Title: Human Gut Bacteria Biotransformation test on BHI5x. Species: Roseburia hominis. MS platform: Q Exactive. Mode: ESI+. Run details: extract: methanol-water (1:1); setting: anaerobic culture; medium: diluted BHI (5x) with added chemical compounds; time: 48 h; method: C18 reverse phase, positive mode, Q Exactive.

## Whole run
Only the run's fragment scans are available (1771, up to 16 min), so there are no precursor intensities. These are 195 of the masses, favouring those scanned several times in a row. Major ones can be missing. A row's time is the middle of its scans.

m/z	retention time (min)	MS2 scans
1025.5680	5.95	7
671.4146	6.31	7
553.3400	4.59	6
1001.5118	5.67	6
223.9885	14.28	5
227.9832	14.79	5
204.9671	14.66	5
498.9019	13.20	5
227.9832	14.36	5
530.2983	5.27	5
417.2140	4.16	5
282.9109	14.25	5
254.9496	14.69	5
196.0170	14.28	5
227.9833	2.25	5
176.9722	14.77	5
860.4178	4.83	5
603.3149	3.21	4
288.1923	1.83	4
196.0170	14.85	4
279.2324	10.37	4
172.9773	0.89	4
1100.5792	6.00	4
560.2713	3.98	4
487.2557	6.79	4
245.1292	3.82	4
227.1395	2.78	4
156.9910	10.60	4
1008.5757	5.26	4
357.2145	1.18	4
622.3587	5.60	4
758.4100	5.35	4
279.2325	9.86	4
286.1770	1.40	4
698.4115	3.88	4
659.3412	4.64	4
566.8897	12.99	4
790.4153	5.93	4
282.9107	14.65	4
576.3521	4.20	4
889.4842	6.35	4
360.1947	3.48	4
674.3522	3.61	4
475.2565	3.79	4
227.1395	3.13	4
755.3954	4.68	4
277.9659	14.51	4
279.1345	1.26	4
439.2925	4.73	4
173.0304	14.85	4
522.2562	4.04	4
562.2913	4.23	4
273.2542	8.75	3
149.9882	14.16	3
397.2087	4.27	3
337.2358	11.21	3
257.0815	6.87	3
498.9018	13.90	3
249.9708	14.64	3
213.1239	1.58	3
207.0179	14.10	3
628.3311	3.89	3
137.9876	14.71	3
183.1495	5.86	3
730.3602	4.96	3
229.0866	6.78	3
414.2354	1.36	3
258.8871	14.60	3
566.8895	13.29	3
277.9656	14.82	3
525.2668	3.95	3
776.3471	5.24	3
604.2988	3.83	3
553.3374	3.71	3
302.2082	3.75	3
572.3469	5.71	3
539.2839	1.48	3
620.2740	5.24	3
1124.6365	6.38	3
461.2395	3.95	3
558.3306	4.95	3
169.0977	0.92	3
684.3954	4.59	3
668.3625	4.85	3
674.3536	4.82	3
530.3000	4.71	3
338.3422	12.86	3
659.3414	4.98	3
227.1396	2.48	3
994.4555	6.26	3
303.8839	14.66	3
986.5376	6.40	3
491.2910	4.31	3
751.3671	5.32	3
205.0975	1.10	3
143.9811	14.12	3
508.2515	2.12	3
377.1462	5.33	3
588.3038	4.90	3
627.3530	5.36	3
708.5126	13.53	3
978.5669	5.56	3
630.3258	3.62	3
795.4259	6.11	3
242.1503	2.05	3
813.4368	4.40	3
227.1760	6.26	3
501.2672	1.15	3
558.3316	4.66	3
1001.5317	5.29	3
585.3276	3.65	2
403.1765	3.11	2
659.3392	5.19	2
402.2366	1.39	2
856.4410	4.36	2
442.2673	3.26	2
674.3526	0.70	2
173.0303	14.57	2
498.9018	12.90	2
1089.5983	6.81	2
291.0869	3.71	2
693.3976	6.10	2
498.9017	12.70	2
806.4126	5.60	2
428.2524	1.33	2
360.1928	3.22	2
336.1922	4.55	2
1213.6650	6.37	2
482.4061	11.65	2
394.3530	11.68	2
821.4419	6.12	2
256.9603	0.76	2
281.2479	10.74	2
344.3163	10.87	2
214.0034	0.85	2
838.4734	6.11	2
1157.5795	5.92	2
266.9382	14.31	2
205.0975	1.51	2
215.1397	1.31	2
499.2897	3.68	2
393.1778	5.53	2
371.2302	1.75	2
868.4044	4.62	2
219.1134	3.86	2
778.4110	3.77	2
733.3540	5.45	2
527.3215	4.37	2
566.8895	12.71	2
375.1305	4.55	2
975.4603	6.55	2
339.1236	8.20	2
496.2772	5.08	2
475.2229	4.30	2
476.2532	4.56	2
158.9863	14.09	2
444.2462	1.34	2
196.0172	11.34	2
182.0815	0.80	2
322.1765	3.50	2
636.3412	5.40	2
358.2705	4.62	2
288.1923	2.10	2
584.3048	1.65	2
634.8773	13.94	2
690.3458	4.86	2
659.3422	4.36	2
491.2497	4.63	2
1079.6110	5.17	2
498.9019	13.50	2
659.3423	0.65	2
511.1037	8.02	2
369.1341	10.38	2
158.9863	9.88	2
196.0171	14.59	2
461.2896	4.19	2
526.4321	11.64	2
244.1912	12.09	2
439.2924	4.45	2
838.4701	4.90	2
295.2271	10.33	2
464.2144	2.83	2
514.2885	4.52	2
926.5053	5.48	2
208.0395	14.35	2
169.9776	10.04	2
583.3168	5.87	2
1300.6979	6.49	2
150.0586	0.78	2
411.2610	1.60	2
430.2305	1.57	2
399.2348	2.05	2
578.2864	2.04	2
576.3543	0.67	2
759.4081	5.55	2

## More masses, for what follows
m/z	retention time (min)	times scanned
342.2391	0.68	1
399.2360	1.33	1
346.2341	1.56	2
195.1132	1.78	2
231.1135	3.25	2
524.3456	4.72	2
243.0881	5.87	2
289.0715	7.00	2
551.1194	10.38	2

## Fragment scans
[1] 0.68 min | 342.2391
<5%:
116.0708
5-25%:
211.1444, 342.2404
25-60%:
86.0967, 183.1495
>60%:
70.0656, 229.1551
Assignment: [M+H]+ of diprotin A (C17H31N3O4); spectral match. C(C)C(C)C(NC(=O)C1CCCN1C(=O)C(N)C(C)CC)C(=O)O No standard was run, so an isomer is possible. Compound class: Carboxylic acids and derivatives.
Annotated peaks: 70.0656 C4H8N+; 86.0967 C5H12N+; 116.0708 C5H10NO2+; 183.1495 C10H19N2O+; 211.1444 C11H19N2O2+; 229.1551 C11H21N2O3+; 342.2404 C17H32N3O4+ precursor

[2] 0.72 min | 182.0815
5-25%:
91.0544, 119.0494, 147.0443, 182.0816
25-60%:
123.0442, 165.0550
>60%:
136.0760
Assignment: [M+H]+, C9H11NO3, NC(Cc1ccc(O)cc1)C(=O)O, Tyrosine [level 2]. Compound class: Organic acids and derivatives > Carboxylic acids and derivatives.
Annotated peaks: 91.0544 C7H7+; 119.0494 C8H7O+; 123.0442 C7H7O2+; 136.0760 C8H10NO+; 147.0443 C9H7O2+; 165.0550 C9H9O3+; 182.0816 C9H12NO3+ precursor

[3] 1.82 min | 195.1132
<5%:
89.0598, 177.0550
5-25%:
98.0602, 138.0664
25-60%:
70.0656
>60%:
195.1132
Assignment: [M+H]+ of C10H14N2O2; a weak lead is O=C1C2CCCN2C(=O)C2CCCN12 or something close to it. Estimated probability 0.61. Class: Carboxylic acids and derivatives.
Annotated peaks: 70.0656 C4H8N+; 98.0602 C5H8NO+; 195.1132 C10H15N2O2+ precursor

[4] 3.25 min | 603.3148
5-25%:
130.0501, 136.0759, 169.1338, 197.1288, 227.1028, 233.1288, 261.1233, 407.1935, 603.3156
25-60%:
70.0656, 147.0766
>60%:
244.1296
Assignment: Likely CC(C)C(N)C(=O)N1CCCC1C(=O)NC(Cc1ccc(O)cc1)C(=O)N1CCCC1C(=O)NC(CCC(N)=O)C(=O)O or a close isomer (C29H42N6O8, [M+H]+). Estimated probability 0.79. Class: Polypeptides.
Annotated peaks: 70.0656 C4H8N+; 130.0501 C5H8NO3+; 136.0759 C8H10NO+; 147.0766 C5H11N2O3+; 169.1338 C9H17N2O+; 197.1288 C10H17N2O2+; 227.1028 C10H15N2O4+; 233.1288 C13H17N2O2+; 244.1296 C10H18N3O4+; 261.1233 C14H17N2O3+; 407.1935 C19H27N4O6+; 603.3156 C29H43N6O8+ precursor

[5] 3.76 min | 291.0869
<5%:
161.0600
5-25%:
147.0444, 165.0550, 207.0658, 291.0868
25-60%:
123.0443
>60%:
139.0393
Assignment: [M+H]+, C15H14O6, Oc1cc(O)c2c(c1)OC(c1ccc(O)c(O)c1)C(O)C2, epicatechin [level 2] Ambiguous: 3`,4,4`,5,7-Pentahydroxyflavan (Oc1cc(O)c2c(c1)OC(c1ccc(O)c(O)c1)CC2O) fits too. Class: Phenylpropanoids and polyketides > Flavonoids.
Annotated peaks: 123.0443 C7H7O2+; 139.0393 C7H7O3+; 147.0444 C9H7O2+; 161.0600 C10H9O2+; 165.0550 C9H9O3+; 207.0658 C11H11O4+; 291.0868 C15H15O6+ precursor

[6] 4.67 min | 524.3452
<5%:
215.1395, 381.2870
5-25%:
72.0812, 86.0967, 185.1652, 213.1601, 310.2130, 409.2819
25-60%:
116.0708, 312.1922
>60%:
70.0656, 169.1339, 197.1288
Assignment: [M+H]+ of C26H45N5O6; a weak lead is CC(C)CC(NC(=O)C(N)C(C)C)C(=O)N1CCCC1C(=O)NC(C(=O)N1CCCC1C(=O)O)C(C)C or something close to it. Estimated probability 0.61. Class: Polypeptides.
Annotated peaks: 70.0656 C4H8N+; 72.0812 C4H10N+; 86.0967 C5H12N+; 116.0708 C5H10NO2+; 169.1339 C9H17N2O+; 185.1652 C10H21N2O+; 197.1288 C10H17N2O2+; 213.1601 C11H21N2O2+; 215.1395 C10H19N2O3+; 310.2130 C16H28N3O3+; 312.1922 C15H26N3O4+; 381.2870 C20H37N4O3+; 409.2819 C21H37N4O4+

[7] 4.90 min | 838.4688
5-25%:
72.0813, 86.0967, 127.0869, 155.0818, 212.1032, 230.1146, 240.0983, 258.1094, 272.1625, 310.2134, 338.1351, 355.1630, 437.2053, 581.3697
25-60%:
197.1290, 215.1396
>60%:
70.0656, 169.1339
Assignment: [M+H]+ of C38H63N9O12; a weak lead is CC(C)CC(NC(=O)C(NC(=O)C1CCCN1C(=O)C(CCC(=O)O)NC(=O)C(N)CCC(N)=O)C(C)C)C(=O)NCC(=O)N1CCCC1C(=O)NC(C(=O)O)C(C)C or something close to it. Estimated probability 0.52. Class: Polypeptides.
Annotated peaks: 70.0656 C4H8N+; 72.0813 C4H10N+; 86.0967 C5H12N+; 127.0869 C6H11N2O+; 155.0818 C7H11N2O2+; 169.1339 C9H17N2O+; 197.1290 C10H17N2O2+; 212.1032 C9H14N3O3+; 215.1396 C10H19N2O3+; 240.0983 C10H14N3O4+; 272.1625 C13H18N7+; 310.2134 C16H28N3O3+; 338.1351 C15H20N3O6+
Ranked candidates for C38H63N9O12 [M+H]+: CC(C)CC(NC(=O)C(NC(=O)C1CCCN1C(=O)C(CCC(=O)O)NC(=O)C(N)CCC(N)=O)C(C)C)C(=O)NCC(=O)N1CCCC1C(=O)NC(C(=O)O)C(C)C (0.34); not listed (0.66)

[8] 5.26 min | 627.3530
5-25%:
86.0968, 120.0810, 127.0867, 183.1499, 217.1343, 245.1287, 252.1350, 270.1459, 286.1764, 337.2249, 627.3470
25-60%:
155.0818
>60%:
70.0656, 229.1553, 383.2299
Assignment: Likely Isoleucine, L-prolyl-phenylalanyl-prolylglycyl-prolyl-, CCC(C)C(NC(=O)C1CCCN1C(=O)CNC(=O)C1CCCN1C(=O)C(Cc1ccccc1)NC(=O)C1CCCN1)C(=O)O or a close isomer (C32H46N6O7, [M+H]+). Estimated probability 0.74. Class: Polypeptides.
Annotated peaks: 70.0656 C4H8N+; 86.0968 C5H12N+; 120.0810 C8H10N+; 127.0867 C6H11N2O+; 155.0818 C7H11N2O2+; 183.1499 C10H19N2O+; 217.1343 C13H17N2O+; 229.1553 C11H21N2O3+; 245.1287 C14H17N2O2+; 252.1350 C12H18N3O3+; 270.1459 C12H20N3O4+; 286.1764 C13H24N3O4+; 337.2249 C17H29N4O3+; 383.2299 C18H31N4O5+; 627.3470 C32H47N6O7+ precursor

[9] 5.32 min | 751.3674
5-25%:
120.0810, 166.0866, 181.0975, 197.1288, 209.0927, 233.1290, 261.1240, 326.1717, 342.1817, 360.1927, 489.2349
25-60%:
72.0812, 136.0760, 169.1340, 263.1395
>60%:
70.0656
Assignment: [M+H]+ of C38H50N6O10; a weak lead is CC(C)C(NC(=O)C1CCCN1C(=O)C(N)Cc1ccc(O)cc1)C(=O)NC(CCC(=O)O)C(=O)N1CCCC1C(=O)NC(Cc1ccccc1)C(=O)O or something close to it. Estimated probability 0.63. Class: Carboxylic acids and derivatives.
Annotated peaks: 70.0656 C4H8N+; 72.0812 C4H10N+; 120.0810 C8H10N+; 136.0760 C8H10NO+; 166.0866 C9H12NO2+; 169.1340 C9H17N2O+; 181.0975 C9H13N2O2+; 197.1288 C10H17N2O2+; 209.0927 C10H13N2O3+; 233.1290 C13H17N2O2+; 261.1240 C14H17N2O3+; 263.1395 C14H19N2O3+; 326.1717 C15H24N3O5+; 342.1817 C19H24N3O3+; 360.1927 C19H26N3O4+; 489.2349 C24H33N4O7+

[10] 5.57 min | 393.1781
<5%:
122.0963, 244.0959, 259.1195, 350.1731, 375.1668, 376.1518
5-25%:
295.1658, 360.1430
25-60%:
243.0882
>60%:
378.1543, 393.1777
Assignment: Likely Cc1cc2c(cc1C)N(CC(O)C(O)C(O)CO)c1[nH]c(=O)[nH]c(=O)c1N2C (C18H24N4O6, [M+H]+). Estimated probability 0.72.
Annotated peaks: 122.0963 C8H12N+; 243.0882 C12H11N4O2+; 259.1195 C13H15N4O2+; 295.1658 C15H23N2O4+; 360.1430 C17H20N4O5+•; 375.1668 C18H23N4O5+; 376.1518 C18H22N3O6+; 378.1543 C17H22N4O6+•; 393.1777 C18H25N4O6+ precursor
Ranked candidates for C18H24N4O6 [M+H]+: Cc1cc2c(cc1C)N(CC(O)C(O)C(O)CO)c1[nH]c(=O)[nH]c(=O)c1N2C (0.72); not listed (0.28)

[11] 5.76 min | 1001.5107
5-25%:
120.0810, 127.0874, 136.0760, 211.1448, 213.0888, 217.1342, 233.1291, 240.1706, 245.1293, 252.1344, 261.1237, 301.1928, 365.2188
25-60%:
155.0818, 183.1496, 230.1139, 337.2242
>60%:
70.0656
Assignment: [M+H]+ of C50H68N10O12; a weak lead is CCC(C)C(NC(=O)C1CCCN1C(=O)CNC(=O)C1CCCN1C(=O)C(Cc1ccccc1)NC(=O)C1CCCN1C(=O)C(N)Cc1ccc(O)cc1)C(=O)N1CCCC1C(=O)NC(CC(N)=O)C(=O)O or something close to it. Estimated probability 0.51.
Annotated peaks: 70.0656 C4H8N+; 120.0810 C8H10N+; 127.0874 C6H11N2O+; 136.0760 C8H10NO+; 155.0818 C7H11N2O2+; 183.1496 C10H19N2O+; 211.1448 C11H19N2O2+; 213.0888 C10H9N6+; 217.1342 C13H17N2O+; 230.1139 C9H16N3O4+; 233.1291 C13H17N2O2+; 240.1706 C12H22N3O2+; 245.1293 C14H17N2O2+; 252.1344 C12H18N3O3+; 261.1237 C14H17N2O3+; 337.2242 C17H29N4O3+
Ranked candidates for C50H68N10O12 [M+H]+: CCC(C)C(NC(=O)C1CCCN1C(=O)CNC(=O)C1CCCN1C(=O)C(Cc1ccccc1)NC(=O)C1CCCN1C(=O)C(N)Cc1ccc(O)cc1)C(=O)N1CCCC1C(=O)NC(CC(N)=O)C(=O)O (0.41); not listed (0.59)

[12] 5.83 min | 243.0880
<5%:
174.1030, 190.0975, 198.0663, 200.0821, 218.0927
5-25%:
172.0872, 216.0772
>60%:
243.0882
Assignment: Neutral formula C12H10N4O2 ([M+H]+); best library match lumichrome, SMILES Cc1cc2nc3nc(O)nc(O)c3nc2cc1C. Class: Organoheterocyclic compounds > Pteridines and derivatives.
Annotated peaks: 172.0872 C10H10N3+; 198.0663 C11H8N3O+; 200.0821 C11H10N3O+; 216.0772 C11H10N3O2+; 243.0882 C12H11N4O2+ precursor

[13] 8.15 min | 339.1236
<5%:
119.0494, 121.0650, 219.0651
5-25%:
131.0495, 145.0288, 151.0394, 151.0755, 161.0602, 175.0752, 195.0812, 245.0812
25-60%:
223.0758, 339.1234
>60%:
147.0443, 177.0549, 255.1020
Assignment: Neutral formula C20H18O5 ([M+H]+); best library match Demethoxycurcumin, SMILES COc1cc(C=CC(=O)CC(=O)C=Cc2ccc(O)cc2)ccc1O. Stereochemistry is not determined. (Phenylpropanoids and polyketides / Diarylheptanoids).
Annotated peaks: 119.0494 C8H7O+; 121.0650 C8H9O+; 131.0495 C9H7O+; 145.0288 C9H5O2+; 147.0443 C9H7O2+ coumaroyl acylium; 151.0394 C8H7O3+; 151.0755 C9H11O2+; 161.0602 C10H9O2+; 175.0752 C11H11O2+; 177.0549 C10H9O3+ feruloyl acylium; 195.0812 C14H11O+; 219.0651 C12H11O4+; 223.0758 C15H11O2+; 255.1020 C16H15O3+; 339.1234 C20H19O5+ precursor

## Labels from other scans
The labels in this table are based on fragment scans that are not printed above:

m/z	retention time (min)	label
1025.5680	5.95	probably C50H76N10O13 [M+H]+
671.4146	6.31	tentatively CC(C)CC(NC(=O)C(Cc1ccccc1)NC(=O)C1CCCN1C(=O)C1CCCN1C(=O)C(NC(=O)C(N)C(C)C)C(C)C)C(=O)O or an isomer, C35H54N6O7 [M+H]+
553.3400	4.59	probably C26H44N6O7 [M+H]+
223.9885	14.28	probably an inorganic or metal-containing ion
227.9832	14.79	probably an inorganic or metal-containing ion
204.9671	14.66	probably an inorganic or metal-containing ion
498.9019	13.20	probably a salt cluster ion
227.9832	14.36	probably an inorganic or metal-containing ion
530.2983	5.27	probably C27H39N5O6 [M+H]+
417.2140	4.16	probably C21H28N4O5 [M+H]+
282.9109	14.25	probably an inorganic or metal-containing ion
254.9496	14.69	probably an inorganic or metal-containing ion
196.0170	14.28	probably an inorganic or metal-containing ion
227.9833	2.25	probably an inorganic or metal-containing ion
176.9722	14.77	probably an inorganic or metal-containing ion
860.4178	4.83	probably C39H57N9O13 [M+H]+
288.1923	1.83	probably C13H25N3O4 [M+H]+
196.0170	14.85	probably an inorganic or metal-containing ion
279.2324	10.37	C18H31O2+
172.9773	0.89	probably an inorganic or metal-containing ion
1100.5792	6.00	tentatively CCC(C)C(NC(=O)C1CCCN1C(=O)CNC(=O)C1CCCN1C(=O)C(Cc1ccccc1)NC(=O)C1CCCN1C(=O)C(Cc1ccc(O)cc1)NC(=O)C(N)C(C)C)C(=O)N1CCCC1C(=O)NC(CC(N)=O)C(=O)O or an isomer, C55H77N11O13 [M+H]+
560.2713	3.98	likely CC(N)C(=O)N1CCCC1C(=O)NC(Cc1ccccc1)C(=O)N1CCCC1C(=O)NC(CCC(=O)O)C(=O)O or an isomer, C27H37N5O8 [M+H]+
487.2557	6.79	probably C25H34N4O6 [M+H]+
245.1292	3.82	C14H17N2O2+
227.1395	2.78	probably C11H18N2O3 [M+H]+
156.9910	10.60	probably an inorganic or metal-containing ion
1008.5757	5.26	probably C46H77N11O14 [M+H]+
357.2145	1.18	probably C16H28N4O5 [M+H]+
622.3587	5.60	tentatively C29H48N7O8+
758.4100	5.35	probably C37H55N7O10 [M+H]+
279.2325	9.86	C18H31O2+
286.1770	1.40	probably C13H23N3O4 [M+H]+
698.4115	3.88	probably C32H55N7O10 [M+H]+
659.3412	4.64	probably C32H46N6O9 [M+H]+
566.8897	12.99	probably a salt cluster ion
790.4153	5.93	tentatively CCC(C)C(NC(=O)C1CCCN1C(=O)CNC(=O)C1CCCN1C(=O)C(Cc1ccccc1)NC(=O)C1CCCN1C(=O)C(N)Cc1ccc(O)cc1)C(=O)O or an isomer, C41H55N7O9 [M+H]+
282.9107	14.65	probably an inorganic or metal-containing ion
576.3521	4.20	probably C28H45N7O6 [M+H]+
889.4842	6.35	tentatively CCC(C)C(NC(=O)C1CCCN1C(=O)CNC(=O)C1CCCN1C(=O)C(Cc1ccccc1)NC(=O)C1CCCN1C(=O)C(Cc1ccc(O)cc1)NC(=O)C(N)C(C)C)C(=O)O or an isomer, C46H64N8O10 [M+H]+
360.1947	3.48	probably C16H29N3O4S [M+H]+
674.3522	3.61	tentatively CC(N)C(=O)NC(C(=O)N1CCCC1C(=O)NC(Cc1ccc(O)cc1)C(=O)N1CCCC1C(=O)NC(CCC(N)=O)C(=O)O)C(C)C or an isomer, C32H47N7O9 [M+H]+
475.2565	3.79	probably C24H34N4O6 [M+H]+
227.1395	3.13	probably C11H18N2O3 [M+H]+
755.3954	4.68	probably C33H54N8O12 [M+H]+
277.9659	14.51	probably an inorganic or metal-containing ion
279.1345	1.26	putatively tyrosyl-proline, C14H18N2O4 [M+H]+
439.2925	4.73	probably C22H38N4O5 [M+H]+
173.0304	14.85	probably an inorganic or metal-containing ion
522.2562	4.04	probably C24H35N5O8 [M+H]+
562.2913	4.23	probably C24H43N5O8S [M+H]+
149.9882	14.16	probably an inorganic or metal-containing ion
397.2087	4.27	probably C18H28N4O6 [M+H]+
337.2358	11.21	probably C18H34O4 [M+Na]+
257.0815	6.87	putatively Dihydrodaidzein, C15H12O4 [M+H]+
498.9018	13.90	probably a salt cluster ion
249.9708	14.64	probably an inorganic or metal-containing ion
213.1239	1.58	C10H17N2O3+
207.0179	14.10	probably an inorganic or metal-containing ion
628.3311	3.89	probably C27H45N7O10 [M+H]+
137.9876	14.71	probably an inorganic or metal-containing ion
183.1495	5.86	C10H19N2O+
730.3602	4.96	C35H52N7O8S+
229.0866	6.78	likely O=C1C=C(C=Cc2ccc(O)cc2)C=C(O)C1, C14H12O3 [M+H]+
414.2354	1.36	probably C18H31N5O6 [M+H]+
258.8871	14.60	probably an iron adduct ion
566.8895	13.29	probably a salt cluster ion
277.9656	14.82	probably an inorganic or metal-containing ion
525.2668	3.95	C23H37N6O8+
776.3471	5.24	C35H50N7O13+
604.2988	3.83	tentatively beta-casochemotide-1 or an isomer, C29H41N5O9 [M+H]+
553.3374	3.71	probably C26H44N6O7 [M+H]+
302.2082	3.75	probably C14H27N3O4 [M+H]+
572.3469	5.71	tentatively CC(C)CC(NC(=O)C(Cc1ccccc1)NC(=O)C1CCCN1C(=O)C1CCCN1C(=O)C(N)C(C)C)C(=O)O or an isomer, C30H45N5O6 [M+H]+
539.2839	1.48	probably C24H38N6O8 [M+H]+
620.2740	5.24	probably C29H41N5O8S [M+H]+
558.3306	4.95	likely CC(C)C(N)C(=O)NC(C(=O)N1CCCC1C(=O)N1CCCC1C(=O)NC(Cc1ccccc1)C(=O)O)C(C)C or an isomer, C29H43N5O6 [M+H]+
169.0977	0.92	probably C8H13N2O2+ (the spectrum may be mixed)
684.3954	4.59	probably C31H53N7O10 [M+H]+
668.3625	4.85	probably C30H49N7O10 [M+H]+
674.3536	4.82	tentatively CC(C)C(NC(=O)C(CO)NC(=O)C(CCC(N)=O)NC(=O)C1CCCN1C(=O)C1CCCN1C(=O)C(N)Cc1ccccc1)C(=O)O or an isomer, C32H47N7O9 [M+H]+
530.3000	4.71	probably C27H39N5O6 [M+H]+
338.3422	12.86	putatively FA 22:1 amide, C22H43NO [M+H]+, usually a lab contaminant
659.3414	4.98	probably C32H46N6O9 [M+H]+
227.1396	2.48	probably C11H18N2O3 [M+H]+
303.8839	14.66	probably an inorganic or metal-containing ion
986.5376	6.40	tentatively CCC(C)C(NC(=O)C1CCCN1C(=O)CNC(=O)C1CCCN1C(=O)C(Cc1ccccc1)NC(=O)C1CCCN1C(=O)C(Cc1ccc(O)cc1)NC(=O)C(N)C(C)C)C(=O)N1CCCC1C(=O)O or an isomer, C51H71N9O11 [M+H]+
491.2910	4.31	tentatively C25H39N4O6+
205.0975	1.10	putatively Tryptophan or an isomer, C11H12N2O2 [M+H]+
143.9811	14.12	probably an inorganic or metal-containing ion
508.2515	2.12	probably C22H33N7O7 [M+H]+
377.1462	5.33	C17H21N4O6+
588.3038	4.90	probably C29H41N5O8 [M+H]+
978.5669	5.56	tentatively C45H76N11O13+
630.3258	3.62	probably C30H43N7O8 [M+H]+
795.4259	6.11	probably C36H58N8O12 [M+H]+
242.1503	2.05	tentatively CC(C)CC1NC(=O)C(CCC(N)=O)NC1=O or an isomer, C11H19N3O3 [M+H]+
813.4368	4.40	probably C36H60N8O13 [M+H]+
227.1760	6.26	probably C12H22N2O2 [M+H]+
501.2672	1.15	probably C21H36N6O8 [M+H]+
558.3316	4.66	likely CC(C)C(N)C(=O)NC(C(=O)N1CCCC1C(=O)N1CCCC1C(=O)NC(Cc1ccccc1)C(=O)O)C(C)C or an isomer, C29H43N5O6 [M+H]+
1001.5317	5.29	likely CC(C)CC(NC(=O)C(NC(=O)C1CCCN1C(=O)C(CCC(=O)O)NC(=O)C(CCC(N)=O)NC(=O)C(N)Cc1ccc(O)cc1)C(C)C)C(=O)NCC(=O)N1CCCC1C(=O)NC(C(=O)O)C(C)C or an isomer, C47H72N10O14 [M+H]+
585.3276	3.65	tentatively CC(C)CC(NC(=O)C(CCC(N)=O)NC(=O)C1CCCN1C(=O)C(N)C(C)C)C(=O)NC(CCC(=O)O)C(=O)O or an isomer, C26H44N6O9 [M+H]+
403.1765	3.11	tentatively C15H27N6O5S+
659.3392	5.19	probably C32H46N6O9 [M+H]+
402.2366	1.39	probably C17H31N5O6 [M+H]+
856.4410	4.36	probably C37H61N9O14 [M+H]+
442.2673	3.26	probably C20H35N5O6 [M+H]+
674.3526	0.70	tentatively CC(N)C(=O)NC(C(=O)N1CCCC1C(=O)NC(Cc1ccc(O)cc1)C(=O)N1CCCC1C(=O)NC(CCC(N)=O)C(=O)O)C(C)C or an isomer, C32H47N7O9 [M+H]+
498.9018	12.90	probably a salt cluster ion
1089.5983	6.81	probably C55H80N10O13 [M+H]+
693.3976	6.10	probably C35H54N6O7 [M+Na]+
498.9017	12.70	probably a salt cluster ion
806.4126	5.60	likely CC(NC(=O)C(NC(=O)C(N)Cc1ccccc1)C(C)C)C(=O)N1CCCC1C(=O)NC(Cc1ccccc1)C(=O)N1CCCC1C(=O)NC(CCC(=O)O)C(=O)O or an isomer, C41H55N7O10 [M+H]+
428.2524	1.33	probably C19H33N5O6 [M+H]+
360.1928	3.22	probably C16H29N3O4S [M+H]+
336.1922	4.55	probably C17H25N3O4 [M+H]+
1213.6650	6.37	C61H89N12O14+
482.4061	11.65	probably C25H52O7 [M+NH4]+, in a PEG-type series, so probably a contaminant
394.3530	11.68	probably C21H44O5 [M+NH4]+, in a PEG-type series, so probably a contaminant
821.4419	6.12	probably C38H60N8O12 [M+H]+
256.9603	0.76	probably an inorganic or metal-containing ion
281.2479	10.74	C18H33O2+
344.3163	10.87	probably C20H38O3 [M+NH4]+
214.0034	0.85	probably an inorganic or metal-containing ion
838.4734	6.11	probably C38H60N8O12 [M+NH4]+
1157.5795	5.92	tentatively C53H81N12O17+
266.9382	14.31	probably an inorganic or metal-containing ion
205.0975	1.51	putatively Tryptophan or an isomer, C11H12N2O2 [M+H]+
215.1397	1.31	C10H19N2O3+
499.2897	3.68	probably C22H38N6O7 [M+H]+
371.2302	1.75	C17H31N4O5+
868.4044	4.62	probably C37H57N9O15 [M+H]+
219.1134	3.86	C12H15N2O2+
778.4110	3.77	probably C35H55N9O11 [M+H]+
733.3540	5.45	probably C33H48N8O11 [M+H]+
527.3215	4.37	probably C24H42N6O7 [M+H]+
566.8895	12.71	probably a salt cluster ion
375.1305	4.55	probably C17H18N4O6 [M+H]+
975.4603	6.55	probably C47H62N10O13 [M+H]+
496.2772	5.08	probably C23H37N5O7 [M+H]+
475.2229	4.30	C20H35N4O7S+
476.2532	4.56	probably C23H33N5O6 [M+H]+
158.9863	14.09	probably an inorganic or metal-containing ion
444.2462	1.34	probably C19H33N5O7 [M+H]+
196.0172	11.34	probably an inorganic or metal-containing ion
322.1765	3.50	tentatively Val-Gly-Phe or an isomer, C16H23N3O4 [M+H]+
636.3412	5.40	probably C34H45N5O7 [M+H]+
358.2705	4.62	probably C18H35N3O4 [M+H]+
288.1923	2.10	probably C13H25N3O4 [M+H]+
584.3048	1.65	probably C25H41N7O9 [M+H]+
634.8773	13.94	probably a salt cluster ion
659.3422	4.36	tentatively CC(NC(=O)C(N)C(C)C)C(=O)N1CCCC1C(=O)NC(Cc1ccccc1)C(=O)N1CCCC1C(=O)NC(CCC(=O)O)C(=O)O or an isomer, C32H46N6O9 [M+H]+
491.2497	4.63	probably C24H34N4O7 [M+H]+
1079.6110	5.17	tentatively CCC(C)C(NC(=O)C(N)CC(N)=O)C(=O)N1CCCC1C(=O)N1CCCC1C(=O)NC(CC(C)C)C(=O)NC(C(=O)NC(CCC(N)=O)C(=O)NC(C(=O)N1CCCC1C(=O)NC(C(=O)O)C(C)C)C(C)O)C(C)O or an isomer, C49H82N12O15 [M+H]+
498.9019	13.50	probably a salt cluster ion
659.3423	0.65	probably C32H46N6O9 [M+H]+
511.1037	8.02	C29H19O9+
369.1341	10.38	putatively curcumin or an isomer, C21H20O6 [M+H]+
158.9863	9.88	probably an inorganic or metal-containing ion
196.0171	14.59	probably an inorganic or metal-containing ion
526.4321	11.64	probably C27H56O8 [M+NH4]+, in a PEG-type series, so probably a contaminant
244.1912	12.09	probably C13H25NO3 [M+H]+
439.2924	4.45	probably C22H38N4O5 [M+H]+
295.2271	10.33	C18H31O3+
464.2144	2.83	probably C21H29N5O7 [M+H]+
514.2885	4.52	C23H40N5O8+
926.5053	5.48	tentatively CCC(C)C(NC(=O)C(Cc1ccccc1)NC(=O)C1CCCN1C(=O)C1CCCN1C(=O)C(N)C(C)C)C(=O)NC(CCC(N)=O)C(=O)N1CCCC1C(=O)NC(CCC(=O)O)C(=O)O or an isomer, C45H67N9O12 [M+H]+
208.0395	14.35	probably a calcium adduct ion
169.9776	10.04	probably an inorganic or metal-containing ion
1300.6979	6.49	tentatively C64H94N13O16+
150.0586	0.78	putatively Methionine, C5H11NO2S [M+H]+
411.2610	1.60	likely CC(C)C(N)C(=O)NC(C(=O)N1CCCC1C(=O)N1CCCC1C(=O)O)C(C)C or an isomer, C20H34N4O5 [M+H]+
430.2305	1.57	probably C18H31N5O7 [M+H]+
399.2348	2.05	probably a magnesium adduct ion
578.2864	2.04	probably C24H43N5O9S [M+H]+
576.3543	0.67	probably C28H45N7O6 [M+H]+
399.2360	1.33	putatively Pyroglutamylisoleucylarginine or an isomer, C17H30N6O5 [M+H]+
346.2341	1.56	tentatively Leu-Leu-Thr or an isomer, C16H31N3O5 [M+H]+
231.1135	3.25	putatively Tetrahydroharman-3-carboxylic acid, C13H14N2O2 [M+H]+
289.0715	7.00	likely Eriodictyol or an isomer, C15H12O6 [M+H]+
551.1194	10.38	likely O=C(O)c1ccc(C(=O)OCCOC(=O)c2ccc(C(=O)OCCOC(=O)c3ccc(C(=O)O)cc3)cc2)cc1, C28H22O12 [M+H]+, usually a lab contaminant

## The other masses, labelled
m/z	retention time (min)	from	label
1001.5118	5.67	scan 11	tentatively CCC(C)C(NC(=O)C1CCCN1C(=O)CNC(=O)C1CCCN1C(=O)C(Cc1ccccc1)NC(=O)C1CCCN1C(=O)C(N)Cc1ccc(O)cc1)C(=O)N1CCCC1C(=O)NC(CC(N)=O)C(=O)O or an isomer, C50H68N10O12 [M+H]+
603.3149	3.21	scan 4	likely CC(C)C(N)C(=O)N1CCCC1C(=O)NC(Cc1ccc(O)cc1)C(=O)N1CCCC1C(=O)NC(CCC(N)=O)C(=O)O or an isomer, C29H42N6O8 [M+H]+
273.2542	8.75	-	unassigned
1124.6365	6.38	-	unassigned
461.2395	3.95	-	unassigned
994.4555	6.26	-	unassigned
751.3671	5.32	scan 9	tentatively CC(C)C(NC(=O)C1CCCN1C(=O)C(N)Cc1ccc(O)cc1)C(=O)NC(CCC(=O)O)C(=O)N1CCCC1C(=O)NC(Cc1ccccc1)C(=O)O or an isomer, C38H50N6O10 [M+H]+
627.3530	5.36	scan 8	likely Isoleucine, L-prolyl-phenylalanyl-prolylglycyl-prolyl- or an isomer, C32H46N6O7 [M+H]+
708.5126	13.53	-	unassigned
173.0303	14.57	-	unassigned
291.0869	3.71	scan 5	putatively epicatechin or an isomer, C15H14O6 [M+H]+
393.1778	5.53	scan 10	likely Cc1cc2c(cc1C)N(CC(O)C(O)C(O)CO)c1[nH]c(=O)[nH]c(=O)c1N2C, C18H24N4O6 [M+H]+
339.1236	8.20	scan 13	putatively Demethoxycurcumin, C20H18O5 [M+H]+
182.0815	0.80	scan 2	putatively Tyrosine, C9H11NO3 [M+H]+
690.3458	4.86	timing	probably [M+Na]+ of the molecule that gives 668.3625 (C30H49N7O10)
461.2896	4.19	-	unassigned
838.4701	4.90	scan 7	tentatively CC(C)CC(NC(=O)C(NC(=O)C1CCCN1C(=O)C(CCC(=O)O)NC(=O)C(N)CCC(N)=O)C(C)C)C(=O)NCC(=O)N1CCCC1C(=O)NC(C(=O)O)C(C)C or an isomer, C38H63N9O12 [M+H]+
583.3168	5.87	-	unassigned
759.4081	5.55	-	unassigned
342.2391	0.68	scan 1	putatively diprotin A or an isomer, C17H31N3O4 [M+H]+
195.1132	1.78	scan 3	tentatively O=C1C2CCCN2C(=O)C2CCCN12 or an isomer, C10H14N2O2 [M+H]+
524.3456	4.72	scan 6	tentatively CC(C)CC(NC(=O)C(N)C(C)C)C(=O)N1CCCC1C(=O)NC(C(=O)N1CCCC1C(=O)O)C(C)C or an isomer, C26H45N5O6 [M+H]+
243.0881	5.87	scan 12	putatively lumichrome, C12H10N4O2 [M+H]+

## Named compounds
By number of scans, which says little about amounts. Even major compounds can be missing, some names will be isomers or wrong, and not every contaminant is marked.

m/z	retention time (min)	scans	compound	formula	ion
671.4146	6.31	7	tentatively CC(C)CC(NC(=O)C(Cc1ccccc1)NC(=O)C1CCCN1C(=O)C1CCCN1C(=O)C(NC(=O)C(N)C(C)C)C(C)C)C(=O)O or an isomer	C35H54N6O7	[M+H]+
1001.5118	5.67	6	tentatively CCC(C)C(NC(=O)C1CCCN1C(=O)CNC(=O)C1CCCN1C(=O)C(Cc1ccccc1)NC(=O)C1CCCN1C(=O)C(N)Cc1ccc(O)cc1)C(=O)N1CCCC1C(=O)NC(CC(N)=O)C(=O)O or an isomer	C50H68N10O12	[M+H]+
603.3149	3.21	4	likely CC(C)C(N)C(=O)N1CCCC1C(=O)NC(Cc1ccc(O)cc1)C(=O)N1CCCC1C(=O)NC(CCC(N)=O)C(=O)O or an isomer	C29H42N6O8	[M+H]+
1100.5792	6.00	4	tentatively CCC(C)C(NC(=O)C1CCCN1C(=O)CNC(=O)C1CCCN1C(=O)C(Cc1ccccc1)NC(=O)C1CCCN1C(=O)C(Cc1ccc(O)cc1)NC(=O)C(N)C(C)C)C(=O)N1CCCC1C(=O)NC(CC(N)=O)C(=O)O or an isomer	C55H77N11O13	[M+H]+
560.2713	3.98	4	likely CC(N)C(=O)N1CCCC1C(=O)NC(Cc1ccccc1)C(=O)N1CCCC1C(=O)NC(CCC(=O)O)C(=O)O or an isomer	C27H37N5O8	[M+H]+
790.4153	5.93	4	tentatively CCC(C)C(NC(=O)C1CCCN1C(=O)CNC(=O)C1CCCN1C(=O)C(Cc1ccccc1)NC(=O)C1CCCN1C(=O)C(N)Cc1ccc(O)cc1)C(=O)O or an isomer	C41H55N7O9	[M+H]+
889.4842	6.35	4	tentatively CCC(C)C(NC(=O)C1CCCN1C(=O)CNC(=O)C1CCCN1C(=O)C(Cc1ccccc1)NC(=O)C1CCCN1C(=O)C(Cc1ccc(O)cc1)NC(=O)C(N)C(C)C)C(=O)O or an isomer	C46H64N8O10	[M+H]+
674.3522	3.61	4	tentatively CC(N)C(=O)NC(C(=O)N1CCCC1C(=O)NC(Cc1ccc(O)cc1)C(=O)N1CCCC1C(=O)NC(CCC(N)=O)C(=O)O)C(C)C or an isomer	C32H47N7O9	[M+H]+
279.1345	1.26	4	putatively tyrosyl-proline	C14H18N2O4	[M+H]+
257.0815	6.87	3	putatively Dihydrodaidzein	C15H12O4	[M+H]+
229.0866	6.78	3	likely O=C1C=C(C=Cc2ccc(O)cc2)C=C(O)C1	C14H12O3	[M+H]+
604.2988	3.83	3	tentatively beta-casochemotide-1 or an isomer	C29H41N5O9	[M+H]+
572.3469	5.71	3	tentatively CC(C)CC(NC(=O)C(Cc1ccccc1)NC(=O)C1CCCN1C(=O)C1CCCN1C(=O)C(N)C(C)C)C(=O)O or an isomer	C30H45N5O6	[M+H]+
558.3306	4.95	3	likely CC(C)C(N)C(=O)NC(C(=O)N1CCCC1C(=O)N1CCCC1C(=O)NC(Cc1ccccc1)C(=O)O)C(C)C or an isomer	C29H43N5O6	[M+H]+
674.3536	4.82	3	tentatively CC(C)C(NC(=O)C(CO)NC(=O)C(CCC(N)=O)NC(=O)C1CCCN1C(=O)C1CCCN1C(=O)C(N)Cc1ccccc1)C(=O)O or an isomer	C32H47N7O9	[M+H]+
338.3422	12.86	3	putatively FA 22:1 amide, usually a lab contaminant	C22H43NO	[M+H]+
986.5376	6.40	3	tentatively CCC(C)C(NC(=O)C1CCCN1C(=O)CNC(=O)C1CCCN1C(=O)C(Cc1ccccc1)NC(=O)C1CCCN1C(=O)C(Cc1ccc(O)cc1)NC(=O)C(N)C(C)C)C(=O)N1CCCC1C(=O)O or an isomer	C51H71N9O11	[M+H]+
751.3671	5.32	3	tentatively CC(C)C(NC(=O)C1CCCN1C(=O)C(N)Cc1ccc(O)cc1)C(=O)NC(CCC(=O)O)C(=O)N1CCCC1C(=O)NC(Cc1ccccc1)C(=O)O or an isomer	C38H50N6O10	[M+H]+
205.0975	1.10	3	putatively Tryptophan or an isomer	C11H12N2O2	[M+H]+
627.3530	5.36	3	likely Isoleucine, L-prolyl-phenylalanyl-prolylglycyl-prolyl- or an isomer	C32H46N6O7	[M+H]+
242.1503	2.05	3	tentatively CC(C)CC1NC(=O)C(CCC(N)=O)NC1=O or an isomer	C11H19N3O3	[M+H]+
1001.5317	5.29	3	likely CC(C)CC(NC(=O)C(NC(=O)C1CCCN1C(=O)C(CCC(=O)O)NC(=O)C(CCC(N)=O)NC(=O)C(N)Cc1ccc(O)cc1)C(C)C)C(=O)NCC(=O)N1CCCC1C(=O)NC(C(=O)O)C(C)C or an isomer	C47H72N10O14	[M+H]+
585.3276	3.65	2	tentatively CC(C)CC(NC(=O)C(CCC(N)=O)NC(=O)C1CCCN1C(=O)C(N)C(C)C)C(=O)NC(CCC(=O)O)C(=O)O or an isomer	C26H44N6O9	[M+H]+
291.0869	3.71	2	putatively epicatechin or an isomer	C15H14O6	[M+H]+
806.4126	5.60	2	likely CC(NC(=O)C(NC(=O)C(N)Cc1ccccc1)C(C)C)C(=O)N1CCCC1C(=O)NC(Cc1ccccc1)C(=O)N1CCCC1C(=O)NC(CCC(=O)O)C(=O)O or an isomer	C41H55N7O10	[M+H]+
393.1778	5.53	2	likely Cc1cc2c(cc1C)N(CC(O)C(O)C(O)CO)c1[nH]c(=O)[nH]c(=O)c1N2C	C18H24N4O6	[M+H]+
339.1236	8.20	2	putatively Demethoxycurcumin	C20H18O5	[M+H]+
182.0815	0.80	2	putatively Tyrosine	C9H11NO3	[M+H]+
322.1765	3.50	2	tentatively Val-Gly-Phe or an isomer	C16H23N3O4	[M+H]+
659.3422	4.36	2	tentatively CC(NC(=O)C(N)C(C)C)C(=O)N1CCCC1C(=O)NC(Cc1ccccc1)C(=O)N1CCCC1C(=O)NC(CCC(=O)O)C(=O)O or an isomer	C32H46N6O9	[M+H]+
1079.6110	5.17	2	tentatively CCC(C)C(NC(=O)C(N)CC(N)=O)C(=O)N1CCCC1C(=O)N1CCCC1C(=O)NC(CC(C)C)C(=O)NC(C(=O)NC(CCC(N)=O)C(=O)NC(C(=O)N1CCCC1C(=O)NC(C(=O)O)C(C)C)C(C)O)C(C)O or an isomer	C49H82N12O15	[M+H]+
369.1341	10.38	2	putatively curcumin or an isomer	C21H20O6	[M+H]+
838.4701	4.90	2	tentatively CC(C)CC(NC(=O)C(NC(=O)C1CCCN1C(=O)C(CCC(=O)O)NC(=O)C(N)CCC(N)=O)C(C)C)C(=O)NCC(=O)N1CCCC1C(=O)NC(C(=O)O)C(C)C or an isomer	C38H63N9O12	[M+H]+
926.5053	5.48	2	tentatively CCC(C)C(NC(=O)C(Cc1ccccc1)NC(=O)C1CCCN1C(=O)C1CCCN1C(=O)C(N)C(C)C)C(=O)NC(CCC(N)=O)C(=O)N1CCCC1C(=O)NC(CCC(=O)O)C(=O)O or an isomer	C45H67N9O12	[M+H]+
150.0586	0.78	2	putatively Methionine	C5H11NO2S	[M+H]+
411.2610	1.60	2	likely CC(C)C(N)C(=O)NC(C(=O)N1CCCC1C(=O)N1CCCC1C(=O)O)C(C)C or an isomer	C20H34N4O5	[M+H]+
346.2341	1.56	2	tentatively Leu-Leu-Thr or an isomer	C16H31N3O5	[M+H]+
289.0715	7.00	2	likely Eriodictyol or an isomer	C15H12O6	[M+H]+
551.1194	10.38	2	likely O=C(O)c1ccc(C(=O)OCCOC(=O)c2ccc(C(=O)OCCOC(=O)c3ccc(C(=O)O)cc3)cc2)cc1, usually a lab contaminant	C28H22O12	[M+H]+
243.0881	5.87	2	putatively lumichrome	C12H10N4O2	[M+H]+
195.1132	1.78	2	tentatively O=C1C2CCCN2C(=O)C2CCCN12 or an isomer	C10H14N2O2	[M+H]+
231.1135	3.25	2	putatively Tetrahydroharman-3-carboxylic acid	C13H14N2O2	[M+H]+
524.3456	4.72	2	tentatively CC(C)CC(NC(=O)C(N)C(C)C)C(=O)N1CCCC1C(=O)NC(C(=O)N1CCCC1C(=O)O)C(C)C or an isomer	C26H45N5O6	[M+H]+
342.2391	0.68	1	putatively diprotin A or an isomer	C17H31N3O4	[M+H]+
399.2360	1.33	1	putatively Pyroglutamylisoleucylarginine or an isomer	C17H30N6O5	[M+H]+